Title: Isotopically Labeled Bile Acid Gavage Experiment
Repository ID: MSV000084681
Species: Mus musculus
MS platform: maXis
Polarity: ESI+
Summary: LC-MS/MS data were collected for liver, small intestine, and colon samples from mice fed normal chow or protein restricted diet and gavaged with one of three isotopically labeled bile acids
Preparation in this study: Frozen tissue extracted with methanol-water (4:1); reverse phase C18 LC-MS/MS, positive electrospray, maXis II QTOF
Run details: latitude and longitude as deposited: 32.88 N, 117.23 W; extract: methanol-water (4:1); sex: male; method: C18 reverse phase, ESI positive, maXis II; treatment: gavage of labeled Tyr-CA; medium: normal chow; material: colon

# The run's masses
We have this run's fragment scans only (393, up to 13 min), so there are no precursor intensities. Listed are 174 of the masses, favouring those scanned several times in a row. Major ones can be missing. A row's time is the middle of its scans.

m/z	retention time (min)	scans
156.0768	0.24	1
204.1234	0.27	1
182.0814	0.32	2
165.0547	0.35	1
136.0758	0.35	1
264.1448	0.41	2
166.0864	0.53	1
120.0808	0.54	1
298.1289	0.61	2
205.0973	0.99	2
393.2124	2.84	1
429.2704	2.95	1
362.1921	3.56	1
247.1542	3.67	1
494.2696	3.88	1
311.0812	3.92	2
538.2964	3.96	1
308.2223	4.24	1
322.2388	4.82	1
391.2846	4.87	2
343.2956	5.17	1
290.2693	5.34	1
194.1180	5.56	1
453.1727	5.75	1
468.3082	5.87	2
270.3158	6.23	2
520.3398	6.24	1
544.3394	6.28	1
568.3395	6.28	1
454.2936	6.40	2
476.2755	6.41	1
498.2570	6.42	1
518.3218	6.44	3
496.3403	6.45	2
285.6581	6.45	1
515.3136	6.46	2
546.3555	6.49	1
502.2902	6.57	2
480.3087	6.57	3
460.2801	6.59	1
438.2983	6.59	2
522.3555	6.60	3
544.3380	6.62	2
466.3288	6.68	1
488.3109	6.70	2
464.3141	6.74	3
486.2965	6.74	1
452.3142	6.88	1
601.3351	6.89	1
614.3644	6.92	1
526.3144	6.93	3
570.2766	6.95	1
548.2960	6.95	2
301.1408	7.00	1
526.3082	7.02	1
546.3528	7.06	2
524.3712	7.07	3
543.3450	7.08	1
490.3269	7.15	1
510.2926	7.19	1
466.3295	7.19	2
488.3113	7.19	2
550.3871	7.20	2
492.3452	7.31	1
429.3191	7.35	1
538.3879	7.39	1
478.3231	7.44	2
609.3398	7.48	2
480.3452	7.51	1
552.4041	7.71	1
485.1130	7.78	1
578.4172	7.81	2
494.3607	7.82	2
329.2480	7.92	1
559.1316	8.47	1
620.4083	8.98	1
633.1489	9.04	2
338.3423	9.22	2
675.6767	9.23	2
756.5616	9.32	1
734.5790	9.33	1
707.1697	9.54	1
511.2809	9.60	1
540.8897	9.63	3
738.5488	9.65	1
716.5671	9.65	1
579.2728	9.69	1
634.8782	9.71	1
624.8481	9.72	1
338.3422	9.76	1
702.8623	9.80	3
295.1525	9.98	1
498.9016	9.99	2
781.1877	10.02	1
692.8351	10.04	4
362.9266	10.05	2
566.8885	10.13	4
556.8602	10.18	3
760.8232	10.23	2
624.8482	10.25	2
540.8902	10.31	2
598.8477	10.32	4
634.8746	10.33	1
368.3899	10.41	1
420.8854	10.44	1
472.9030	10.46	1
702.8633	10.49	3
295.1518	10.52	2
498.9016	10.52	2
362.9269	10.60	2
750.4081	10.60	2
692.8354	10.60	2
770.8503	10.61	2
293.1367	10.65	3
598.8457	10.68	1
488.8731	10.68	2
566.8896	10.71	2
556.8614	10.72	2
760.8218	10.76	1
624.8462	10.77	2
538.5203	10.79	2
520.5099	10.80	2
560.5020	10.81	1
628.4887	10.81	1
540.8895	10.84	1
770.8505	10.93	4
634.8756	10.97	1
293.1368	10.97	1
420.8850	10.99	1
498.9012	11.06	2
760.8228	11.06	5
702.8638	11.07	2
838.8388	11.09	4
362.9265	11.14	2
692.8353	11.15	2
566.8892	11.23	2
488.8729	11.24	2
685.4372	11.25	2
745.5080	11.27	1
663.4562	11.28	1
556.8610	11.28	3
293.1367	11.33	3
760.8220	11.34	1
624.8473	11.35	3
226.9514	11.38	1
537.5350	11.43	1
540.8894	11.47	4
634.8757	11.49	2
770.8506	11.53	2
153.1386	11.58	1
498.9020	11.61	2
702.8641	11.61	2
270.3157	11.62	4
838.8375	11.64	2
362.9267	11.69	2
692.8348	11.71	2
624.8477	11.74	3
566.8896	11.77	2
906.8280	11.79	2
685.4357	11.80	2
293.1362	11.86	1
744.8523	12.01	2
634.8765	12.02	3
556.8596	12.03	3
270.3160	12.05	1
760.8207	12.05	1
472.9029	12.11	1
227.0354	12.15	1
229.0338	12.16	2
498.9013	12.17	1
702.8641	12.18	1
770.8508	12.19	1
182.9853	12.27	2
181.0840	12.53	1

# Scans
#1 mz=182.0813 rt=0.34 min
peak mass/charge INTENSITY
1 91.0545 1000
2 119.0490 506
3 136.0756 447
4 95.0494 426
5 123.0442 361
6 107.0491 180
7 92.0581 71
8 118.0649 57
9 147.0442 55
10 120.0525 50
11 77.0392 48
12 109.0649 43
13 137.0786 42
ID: Level 2: Tyrosine | C9H11NO3 | [M+H]+ | NC(Cc1ccc(O)cc1)C(=O)O.
Peak formulas, by exact mass: 147.0442: C9H7O2+ (loss of H2O + NH3); 136.0756: C8H10NO+ tyrosine immonium; 123.0442: C7H7O2+ (loss of C2H5NO); 119.0490: C8H7O+ (loss of CH5NO2); 118.0649: C8H8N+ (loss of CH2O2 + H2O); 109.0649: C7H9O+ (loss of C2H3NO2); 107.0491: C7H7O+ hydroxybenzyl; 95.0494: C6H7O+ (loss of C3H5NO2); 91.0545: C7H7+ benzyl/tropylium; 77.0392: C6H5+ phenyl

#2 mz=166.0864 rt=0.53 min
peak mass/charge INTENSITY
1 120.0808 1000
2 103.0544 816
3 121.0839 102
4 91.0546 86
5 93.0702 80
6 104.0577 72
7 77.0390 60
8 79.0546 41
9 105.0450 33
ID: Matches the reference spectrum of Phenylalanine. Formula C9H11NO2, ion [M+H]+, structure NC(Cc1ccccc1)C(=O)O.
Peak formulas, by exact mass: 120.0808: C8H10N+ phenylalanine immonium; 103.0544: C8H7+ (loss of CH5NO2); 93.0702: C7H9+ (loss of C2H3NO2); 91.0546: C7H7+ benzyl/tropylium; 79.0546: C6H7+ (loss of C3H5NO2)

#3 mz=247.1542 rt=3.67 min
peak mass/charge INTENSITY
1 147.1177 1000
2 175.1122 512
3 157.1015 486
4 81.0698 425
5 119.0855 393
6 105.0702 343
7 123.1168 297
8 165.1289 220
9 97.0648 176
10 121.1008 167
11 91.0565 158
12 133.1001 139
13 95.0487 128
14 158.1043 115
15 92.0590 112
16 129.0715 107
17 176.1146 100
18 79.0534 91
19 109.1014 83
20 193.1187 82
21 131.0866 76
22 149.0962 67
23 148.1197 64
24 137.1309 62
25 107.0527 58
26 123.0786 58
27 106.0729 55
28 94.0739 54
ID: Tentatively 5-hydroxydodecanedioic acid, O=C(O)CCCCCCC(O)CCCC(=O)O or a related isomer (C12H22O5, [M+H]+).
Peak formulas, by exact mass: 175.1122: C12H15O+; 157.1015: C12H13+; 149.0962: C10H13O+; 147.1177: C11H15+; 131.0866: C10H11+; 123.1168: C9H15+; 121.1008: C9H13+; 119.0855: C9H11+; 109.1014: C8H13+; 105.0702: C8H9+; 97.0648: C6H9O+; 95.0487: C6H7O+; 81.0698: C6H9+; 79.0534: C6H7+

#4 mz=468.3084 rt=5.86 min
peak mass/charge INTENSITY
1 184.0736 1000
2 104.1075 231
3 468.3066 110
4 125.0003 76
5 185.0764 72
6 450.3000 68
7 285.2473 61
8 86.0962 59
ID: Fragments are those of a lysophosphatidylcholine. Mass fits LPC 14:0, C22H46NO7P, as [M+H]+.
Peak formulas, by exact mass: 468.3066: C22H47NO7P+ precursor; 450.3000: C22H45NO6P+ (loss of H2O); 184.0736: C5H15NO4P+; 125.0003: C2H6O4P+; 104.1075: C5H14NO+; 86.0962: C5H12N+

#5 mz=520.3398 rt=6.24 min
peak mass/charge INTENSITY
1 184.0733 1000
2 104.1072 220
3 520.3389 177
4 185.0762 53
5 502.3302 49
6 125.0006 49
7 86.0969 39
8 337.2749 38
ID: Lipid: LPC 18:2 (C26H50NO7P, [M+H]+).
Peak formulas, by exact mass: 520.3389: C26H51NO7P+ precursor; 502.3302: C26H49NO6P+ (loss of H2O); 184.0733: C5H15NO4P+; 125.0006: C2H6O4P+; 104.1072: C5H14NO+

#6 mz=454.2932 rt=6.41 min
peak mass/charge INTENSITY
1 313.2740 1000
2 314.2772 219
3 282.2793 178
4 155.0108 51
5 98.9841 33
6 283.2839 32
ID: [M+H]+ of LPE 16:0, C21H44NO7P (rule-based lipid annotation).
Peak formulas, by exact mass: 313.2740: C19H37O3+; 282.2793: C18H36NO+; 155.0108: C3H8O5P+

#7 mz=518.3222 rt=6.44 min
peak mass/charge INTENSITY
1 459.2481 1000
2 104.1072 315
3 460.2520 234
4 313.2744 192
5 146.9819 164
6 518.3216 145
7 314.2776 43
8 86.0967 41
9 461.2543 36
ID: [M+Na]+ of C24H50NO7P. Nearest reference: LPC 16:0; the fit is partial.
Peak formulas, by exact mass: 518.3216: C24H50NNaO7P+ precursor; 459.2481: C21H41NaO7P+ (loss of C3H9N); 313.2744: C19H37O3+; 146.9819: C2H5NaO4P+; 104.1072: C5H14NO+; 86.0967: C5H12N+

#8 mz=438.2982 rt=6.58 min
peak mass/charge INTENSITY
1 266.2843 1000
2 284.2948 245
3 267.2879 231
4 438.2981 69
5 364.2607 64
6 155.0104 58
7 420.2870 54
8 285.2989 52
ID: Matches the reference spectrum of LPE O-16:1: C21H44NO6P, ion [M+H]+.
Peak formulas, by exact mass: 438.2981: C21H45NO6P+ precursor; 420.2870: C21H43NO5P+ (loss of H2O); 364.2607: C18H39NO4P+ (loss of C3H6O2); 284.2948: C18H38NO+; 266.2843: C18H36N+; 155.0104: C3H8O5P+

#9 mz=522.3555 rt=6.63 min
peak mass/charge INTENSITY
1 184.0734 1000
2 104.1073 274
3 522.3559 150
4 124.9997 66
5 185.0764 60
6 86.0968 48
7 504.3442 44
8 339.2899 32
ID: [M+H]+ of LPC 18:1, C26H52NO7P (rule-based lipid annotation).
Peak formulas, by exact mass: 522.3559: C26H53NO7P+ precursor; 504.3442: C26H51NO6P+ (loss of H2O); 184.0734: C5H15NO4P+; 124.9997: C2H6O4P+; 104.1073: C5H14NO+; 86.0968: C5H12N+

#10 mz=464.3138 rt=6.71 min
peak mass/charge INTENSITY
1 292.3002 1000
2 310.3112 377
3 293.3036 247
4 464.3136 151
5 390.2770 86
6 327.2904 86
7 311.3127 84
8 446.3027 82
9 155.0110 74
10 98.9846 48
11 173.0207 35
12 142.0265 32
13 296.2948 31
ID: LPE O-18:2, C23H46NO6P, [M+H]+ (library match).
Peak formulas, by exact mass: 464.3136: C23H47NO6P+ precursor; 446.3027: C23H45NO5P+ (loss of H2O); 390.2770: C20H41NO4P+ (loss of C3H6O2); 310.3112: C20H40NO+; 292.3002: C20H38N+; 173.0207: C3H10O6P+; 155.0110: C3H8O5P+

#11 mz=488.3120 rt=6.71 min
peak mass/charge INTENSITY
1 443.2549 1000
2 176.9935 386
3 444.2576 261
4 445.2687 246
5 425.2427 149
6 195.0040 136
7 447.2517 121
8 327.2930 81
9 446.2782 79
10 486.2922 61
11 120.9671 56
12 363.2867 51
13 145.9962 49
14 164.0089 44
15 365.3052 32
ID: Probably LPE O-18:1, C23H48NO6P, as [M+Na]+. Another ion of the same compound would help confirm this.
Peak formulas, by exact mass: 445.2687: C21H43NaO6P+ (loss of C2H5N); 443.2549: C21H41NaO6P+ (loss of C2H7N); 363.2867: C21H40NaO3+; 195.0040: C3H9NaO6P+; 176.9935: C3H7NaO5P+; 164.0089: C2H8NNaO4P+

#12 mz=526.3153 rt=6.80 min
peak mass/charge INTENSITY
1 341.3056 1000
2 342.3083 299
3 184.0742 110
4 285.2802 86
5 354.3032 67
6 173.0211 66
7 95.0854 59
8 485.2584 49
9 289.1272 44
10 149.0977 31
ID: A weak lead: LPS 18:0, C24H48NO9P, [M+H]+.
Peak formulas, by exact mass: 341.3056: C21H41O3+; 285.2802: C18H37O2+; 184.0742: C5H15NO4P+; 173.0211: C3H10O6P+; 95.0854: C7H11+

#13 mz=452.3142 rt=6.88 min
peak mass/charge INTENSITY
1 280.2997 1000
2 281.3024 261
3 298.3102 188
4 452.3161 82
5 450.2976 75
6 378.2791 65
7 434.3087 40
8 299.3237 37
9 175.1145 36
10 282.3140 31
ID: A weak lead: LPE O-17:1, C22H46NO6P, [M+H]+.
Peak formulas, by exact mass: 452.3161: C22H47NO6P+ precursor; 298.3102: C19H40NO+; 280.2997: C19H38N+

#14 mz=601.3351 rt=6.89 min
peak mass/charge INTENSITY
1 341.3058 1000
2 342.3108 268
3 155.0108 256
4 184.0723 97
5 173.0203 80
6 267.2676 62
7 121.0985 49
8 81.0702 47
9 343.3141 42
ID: Probably LPI 18:0, C27H53O12P, as [M+H]+.
Peak formulas, by exact mass: 341.3058: C21H41O3+; 267.2676: C18H35O+; 173.0203: C3H10O6P+; 155.0108: C3H8O5P+; 81.0702: C6H9+

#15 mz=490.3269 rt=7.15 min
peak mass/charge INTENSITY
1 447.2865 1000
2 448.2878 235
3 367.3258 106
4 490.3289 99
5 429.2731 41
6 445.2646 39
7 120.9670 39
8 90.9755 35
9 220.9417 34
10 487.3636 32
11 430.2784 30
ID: Probably LPE O-18:0, C23H50NO6P, as [M+Na]+. Another ion of the same compound would help confirm this.
Peak formulas, by exact mass: 490.3289: C23H50NNaO6P+ precursor; 447.2865: C21H45NaO6P+ (loss of C2H5N); 429.2731: C21H43NaO5P+ (loss of C2H7NO)

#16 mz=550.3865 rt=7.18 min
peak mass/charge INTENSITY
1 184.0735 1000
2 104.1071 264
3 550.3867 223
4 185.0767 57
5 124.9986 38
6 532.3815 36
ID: [M+H]+ of LPC 20:1, C28H56NO7P (rule-based lipid annotation).
Peak formulas, by exact mass: 550.3867: C28H57NO7P+ precursor; 184.0735: C5H15NO4P+; 104.1071: C5H14NO+

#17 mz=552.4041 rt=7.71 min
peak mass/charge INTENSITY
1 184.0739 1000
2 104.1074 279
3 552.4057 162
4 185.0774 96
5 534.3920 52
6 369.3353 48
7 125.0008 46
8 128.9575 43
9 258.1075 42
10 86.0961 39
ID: LPC 20:0, C28H58NO7P, [M+H]+; lysophosphatidylcholine by its class-specific fragments.
Peak formulas, by exact mass: 552.4057: C28H59NO7P+ precursor; 534.3920: C28H57NO6P+ (loss of H2O); 369.3353: C23H45O3+; 184.0739: C5H15NO4P+; 125.0008: C2H6O4P+; 104.1074: C5H14NO+

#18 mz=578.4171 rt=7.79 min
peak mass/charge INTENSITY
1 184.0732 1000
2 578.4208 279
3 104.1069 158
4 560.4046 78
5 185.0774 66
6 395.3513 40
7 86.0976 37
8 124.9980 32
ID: Fragments are those of a lysophosphatidylcholine. Mass fits LPC 22:1, C30H60NO7P, as [M+H]+.
Peak formulas, by exact mass: 578.4208: C30H61NO7P+ precursor; 184.0732: C5H15NO4P+; 104.1069: C5H14NO+

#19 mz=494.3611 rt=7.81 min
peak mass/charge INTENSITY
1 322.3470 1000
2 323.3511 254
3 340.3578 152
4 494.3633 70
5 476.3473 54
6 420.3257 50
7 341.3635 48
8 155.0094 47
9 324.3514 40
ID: [M+H]+ of LPE O-20:1, C25H52NO6P; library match, given at the level the spectrum supports.
Peak formulas, by exact mass: 494.3633: C25H53NO6P+ precursor; 420.3257: C22H47NO4P+ (loss of C3H6O2); 340.3578: C22H46NO+; 322.3470: C22H44N+

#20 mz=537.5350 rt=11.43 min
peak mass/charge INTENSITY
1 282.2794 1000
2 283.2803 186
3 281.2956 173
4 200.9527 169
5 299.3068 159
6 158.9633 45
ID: Tentatively N-[2-(hexadecanoylamino)ethyl]hexadecanamide, CCCCCCCCCCCCCCCC(=O)NCCNC(=O)CCCCCCCCCCCCCCC or a related isomer (C34H68N2O2, [M+H]+). A better scan would help confirm this.
Peak formulas, by exact mass: 299.3068: C18H39N2O+; 282.2794: C18H36NO+; 281.2956: C18H37N2+

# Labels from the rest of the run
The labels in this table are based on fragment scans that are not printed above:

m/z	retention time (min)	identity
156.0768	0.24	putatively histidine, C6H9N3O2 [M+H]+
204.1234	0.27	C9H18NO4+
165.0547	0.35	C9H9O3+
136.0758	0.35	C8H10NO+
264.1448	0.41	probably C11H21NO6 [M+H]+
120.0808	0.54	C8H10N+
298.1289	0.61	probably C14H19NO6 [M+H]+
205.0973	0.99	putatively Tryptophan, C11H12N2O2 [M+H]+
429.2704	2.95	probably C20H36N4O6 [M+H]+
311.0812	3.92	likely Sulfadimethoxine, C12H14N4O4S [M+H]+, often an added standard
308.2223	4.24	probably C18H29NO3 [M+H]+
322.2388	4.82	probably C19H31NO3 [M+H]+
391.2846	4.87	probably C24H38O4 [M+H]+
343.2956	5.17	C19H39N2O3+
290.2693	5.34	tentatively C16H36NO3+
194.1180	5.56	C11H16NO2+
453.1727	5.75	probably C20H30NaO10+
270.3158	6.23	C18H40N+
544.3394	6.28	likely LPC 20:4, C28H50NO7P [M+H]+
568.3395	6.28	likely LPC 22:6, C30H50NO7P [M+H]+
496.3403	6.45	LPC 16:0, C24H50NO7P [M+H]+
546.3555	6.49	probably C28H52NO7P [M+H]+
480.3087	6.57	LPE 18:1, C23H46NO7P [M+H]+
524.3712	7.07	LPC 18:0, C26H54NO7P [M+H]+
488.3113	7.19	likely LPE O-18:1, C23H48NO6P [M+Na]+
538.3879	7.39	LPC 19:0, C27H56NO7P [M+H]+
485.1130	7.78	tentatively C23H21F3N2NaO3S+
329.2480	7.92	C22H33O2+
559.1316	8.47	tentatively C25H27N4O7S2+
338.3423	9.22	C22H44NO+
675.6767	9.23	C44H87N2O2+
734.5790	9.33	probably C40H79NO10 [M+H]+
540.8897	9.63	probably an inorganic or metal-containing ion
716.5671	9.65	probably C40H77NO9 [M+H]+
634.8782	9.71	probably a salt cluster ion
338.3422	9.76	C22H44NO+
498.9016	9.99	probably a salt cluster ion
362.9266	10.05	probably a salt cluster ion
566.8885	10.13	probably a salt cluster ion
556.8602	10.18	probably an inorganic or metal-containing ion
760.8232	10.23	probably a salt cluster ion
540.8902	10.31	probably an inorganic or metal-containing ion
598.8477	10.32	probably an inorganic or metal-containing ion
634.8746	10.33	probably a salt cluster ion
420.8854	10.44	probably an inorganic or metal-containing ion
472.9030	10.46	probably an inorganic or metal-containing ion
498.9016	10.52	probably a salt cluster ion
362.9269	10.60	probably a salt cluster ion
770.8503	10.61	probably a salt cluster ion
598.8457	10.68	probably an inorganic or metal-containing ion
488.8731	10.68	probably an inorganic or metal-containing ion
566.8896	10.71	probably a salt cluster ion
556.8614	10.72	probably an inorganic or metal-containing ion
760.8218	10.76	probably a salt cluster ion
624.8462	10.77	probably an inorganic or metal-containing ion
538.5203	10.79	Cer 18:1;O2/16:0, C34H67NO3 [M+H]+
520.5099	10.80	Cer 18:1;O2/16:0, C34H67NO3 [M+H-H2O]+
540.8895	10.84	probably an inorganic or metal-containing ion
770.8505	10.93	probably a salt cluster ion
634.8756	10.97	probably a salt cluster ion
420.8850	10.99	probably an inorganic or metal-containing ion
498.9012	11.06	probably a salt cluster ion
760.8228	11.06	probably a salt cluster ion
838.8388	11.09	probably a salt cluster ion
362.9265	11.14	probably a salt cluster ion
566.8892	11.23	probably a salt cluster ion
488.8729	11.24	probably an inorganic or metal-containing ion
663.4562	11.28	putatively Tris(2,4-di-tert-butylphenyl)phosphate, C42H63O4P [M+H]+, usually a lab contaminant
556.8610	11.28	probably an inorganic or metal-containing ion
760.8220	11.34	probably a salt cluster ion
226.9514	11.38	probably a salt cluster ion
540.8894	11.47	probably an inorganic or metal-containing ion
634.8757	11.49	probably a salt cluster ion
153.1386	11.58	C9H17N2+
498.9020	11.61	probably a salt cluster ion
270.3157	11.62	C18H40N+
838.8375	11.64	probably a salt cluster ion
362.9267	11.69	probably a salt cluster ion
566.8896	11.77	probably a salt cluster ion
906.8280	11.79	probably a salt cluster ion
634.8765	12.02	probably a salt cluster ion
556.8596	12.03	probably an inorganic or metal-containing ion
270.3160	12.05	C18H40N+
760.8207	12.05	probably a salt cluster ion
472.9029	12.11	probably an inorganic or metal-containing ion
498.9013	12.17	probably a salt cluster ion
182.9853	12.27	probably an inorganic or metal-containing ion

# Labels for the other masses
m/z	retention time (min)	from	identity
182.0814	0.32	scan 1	putatively Tyrosine, C9H11NO3 [M+H]+
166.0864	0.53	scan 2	putatively Phenylalanine, C9H11NO2 [M+H]+
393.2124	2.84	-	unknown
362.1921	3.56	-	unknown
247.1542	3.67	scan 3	tentatively 5-hydroxydodecanedioic acid or an isomer, C12H22O5 [M+H]+
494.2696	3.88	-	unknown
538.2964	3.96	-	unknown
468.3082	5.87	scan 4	LPC 14:0, C22H46NO7P [M+H]+
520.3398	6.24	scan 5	LPC 18:2, C26H50NO7P [M+H]+
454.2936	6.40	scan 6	LPE 16:0, C21H44NO7P [M+H]+
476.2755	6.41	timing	probably [M+Na]+ of the molecule that gives 454.2936 (LPE 16:0)
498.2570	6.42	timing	probably [M+2Na-H]+ of the molecule that gives 454.2936 (LPE 16:0)
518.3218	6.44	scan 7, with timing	probably [M+Na]+ of the molecule that gives 496.3403 (LPC 16:0)
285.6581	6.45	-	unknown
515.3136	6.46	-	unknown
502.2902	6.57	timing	probably [M+Na]+ of the molecule that gives 480.3087 (LPE 18:1)
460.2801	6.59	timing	probably [M+Na]+ of the molecule that gives 438.2983 (putatively LPE O-16:1)
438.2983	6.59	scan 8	putatively LPE O-16:1, C21H44NO6P [M+H]+
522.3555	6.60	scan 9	LPC 18:1, C26H52NO7P [M+H]+
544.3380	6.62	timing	probably [M+Na]+ of the molecule that gives 522.3555 (LPC 18:1)
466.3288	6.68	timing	probably [M+H]+ of the molecule that gives 488.3109 (likely LPE O-18:1)
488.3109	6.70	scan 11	likely LPE O-18:1, C23H48NO6P [M+Na]+
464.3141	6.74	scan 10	putatively LPE O-18:2, C23H46NO6P [M+H]+
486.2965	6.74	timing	probably [M+Na]+ of the molecule that gives 464.3141 (putatively LPE O-18:2)
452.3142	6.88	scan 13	tentatively LPE O-17:1, C22H46NO6P [M+H]+
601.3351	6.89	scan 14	likely LPI 18:0, C27H53O12P [M+H]+
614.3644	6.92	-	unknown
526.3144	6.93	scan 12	tentatively LPS 18:0, C24H48NO9P [M+H]+
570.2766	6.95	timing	probably [M+2Na-H]+ of the molecule that gives 526.3144 (tentatively LPS 18:0)
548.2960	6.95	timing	probably [M+Na]+ of the molecule that gives 526.3144 (tentatively LPS 18:0)
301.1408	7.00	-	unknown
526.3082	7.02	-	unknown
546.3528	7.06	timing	probably [M+Na]+ of the molecule that gives 524.3712 (LPC 18:0)
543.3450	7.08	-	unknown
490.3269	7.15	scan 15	likely LPE O-18:0, C23H50NO6P [M+Na]+
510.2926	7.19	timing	probably [M+2Na-H]+ of the molecule that gives 488.3113 (likely LPE O-18:1)
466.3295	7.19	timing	probably [M+H]+ of the molecule that gives 488.3113 (likely LPE O-18:1)
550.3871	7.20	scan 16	LPC 20:1, C28H56NO7P [M+H]+
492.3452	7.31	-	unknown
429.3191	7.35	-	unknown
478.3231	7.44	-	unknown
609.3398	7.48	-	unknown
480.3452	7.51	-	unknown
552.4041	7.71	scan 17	LPC 20:0, C28H58NO7P [M+H]+
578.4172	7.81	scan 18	LPC 22:1, C30H60NO7P [M+H]+
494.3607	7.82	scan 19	putatively LPE O-20:1, C25H52NO6P [M+H]+
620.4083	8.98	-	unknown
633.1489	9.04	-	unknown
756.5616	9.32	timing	probably [M+Na]+ of the molecule that gives 734.5790 (C40H79NO10)
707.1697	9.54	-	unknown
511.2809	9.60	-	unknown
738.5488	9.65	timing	probably [M+Na]+ of the molecule that gives 716.5671 (C40H77NO9)
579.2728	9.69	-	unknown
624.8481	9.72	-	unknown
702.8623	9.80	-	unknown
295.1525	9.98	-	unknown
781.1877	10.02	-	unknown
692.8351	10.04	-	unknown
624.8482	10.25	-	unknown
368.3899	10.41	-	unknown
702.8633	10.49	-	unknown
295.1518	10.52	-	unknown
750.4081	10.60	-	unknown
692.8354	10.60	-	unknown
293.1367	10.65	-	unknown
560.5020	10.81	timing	probably [M+Na]+ of the molecule that gives 538.5203 (Cer 18:1;O2/16:0)
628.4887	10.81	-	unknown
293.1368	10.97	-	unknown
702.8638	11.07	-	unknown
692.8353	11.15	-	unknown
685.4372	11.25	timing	probably [M+Na]+ of the molecule that gives 663.4562 (putatively Tris(2,4-di-tert-butylphenyl)phosphate), usually a lab contaminant
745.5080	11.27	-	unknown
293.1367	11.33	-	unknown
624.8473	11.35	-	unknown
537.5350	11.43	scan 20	tentatively N-[2-(hexadecanoylamino)ethyl]hexadecanamide or an isomer, C34H68N2O2 [M+H]+, usually a lab contaminant
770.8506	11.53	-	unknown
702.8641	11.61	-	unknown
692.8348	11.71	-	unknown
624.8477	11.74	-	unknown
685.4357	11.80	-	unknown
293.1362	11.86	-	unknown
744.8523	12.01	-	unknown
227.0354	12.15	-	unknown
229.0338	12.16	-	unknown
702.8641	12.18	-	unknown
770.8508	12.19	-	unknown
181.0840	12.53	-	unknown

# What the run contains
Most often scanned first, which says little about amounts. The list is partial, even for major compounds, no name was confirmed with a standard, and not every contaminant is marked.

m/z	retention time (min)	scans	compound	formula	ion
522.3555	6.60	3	LPC 18:1	C26H52NO7P	[M+H]+
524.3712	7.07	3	LPC 18:0	C26H54NO7P	[M+H]+
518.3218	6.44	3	LPC 16:0	C24H50NO7P	probably [M+Na]+
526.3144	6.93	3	tentatively LPS 18:0	C24H48NO9P	[M+H]+
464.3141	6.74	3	putatively LPE O-18:2	C23H46NO6P	[M+H]+
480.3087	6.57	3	LPE 18:1	C23H46NO7P	[M+H]+
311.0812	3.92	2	likely Sulfadimethoxine, often an added standard	C12H14N4O4S	[M+H]+
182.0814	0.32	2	putatively Tyrosine	C9H11NO3	[M+H]+
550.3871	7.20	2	LPC 20:1	C28H56NO7P	[M+H]+
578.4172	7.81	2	LPC 22:1	C30H60NO7P	[M+H]+
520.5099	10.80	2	Cer 18:1;O2/16:0	C34H67NO3	[M+H-H2O]+
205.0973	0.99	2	putatively Tryptophan	C11H12N2O2	[M+H]+
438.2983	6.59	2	putatively LPE O-16:1	C21H44NO6P	[M+H]+
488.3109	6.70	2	likely LPE O-18:1	C23H48NO6P	[M+Na]+
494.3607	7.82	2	putatively LPE O-20:1	C25H52NO6P	[M+H]+
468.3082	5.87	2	LPC 14:0	C22H46NO7P	[M+H]+
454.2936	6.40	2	LPE 16:0	C21H44NO7P	[M+H]+
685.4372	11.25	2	putatively Tris(2,4-di-tert-butylphenyl)phosphate, usually a lab contaminant	C42H63O4P	probably [M+Na]+
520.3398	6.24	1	LPC 18:2	C26H50NO7P	[M+H]+
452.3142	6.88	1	tentatively LPE O-17:1	C22H46NO6P	[M+H]+
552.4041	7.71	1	LPC 20:0	C28H58NO7P	[M+H]+
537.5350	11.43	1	tentatively N-[2-(hexadecanoylamino)ethyl]hexadecanamide or an isomer, usually a lab contaminant	C34H68N2O2	[M+H]+
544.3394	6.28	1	likely LPC 20:4	C28H50NO7P	[M+H]+
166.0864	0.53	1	putatively Phenylalanine	C9H11NO2	[M+H]+
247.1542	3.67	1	tentatively 5-hydroxydodecanedioic acid or an isomer	C12H22O5	[M+H]+
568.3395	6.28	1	likely LPC 22:6	C30H50NO7P	[M+H]+
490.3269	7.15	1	likely LPE O-18:0	C23H50NO6P	[M+Na]+
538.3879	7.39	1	LPC 19:0	C27H56NO7P	[M+H]+
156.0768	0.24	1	putatively histidine	C6H9N3O2	[M+H]+
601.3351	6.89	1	likely LPI 18:0	C27H53O12P	[M+H]+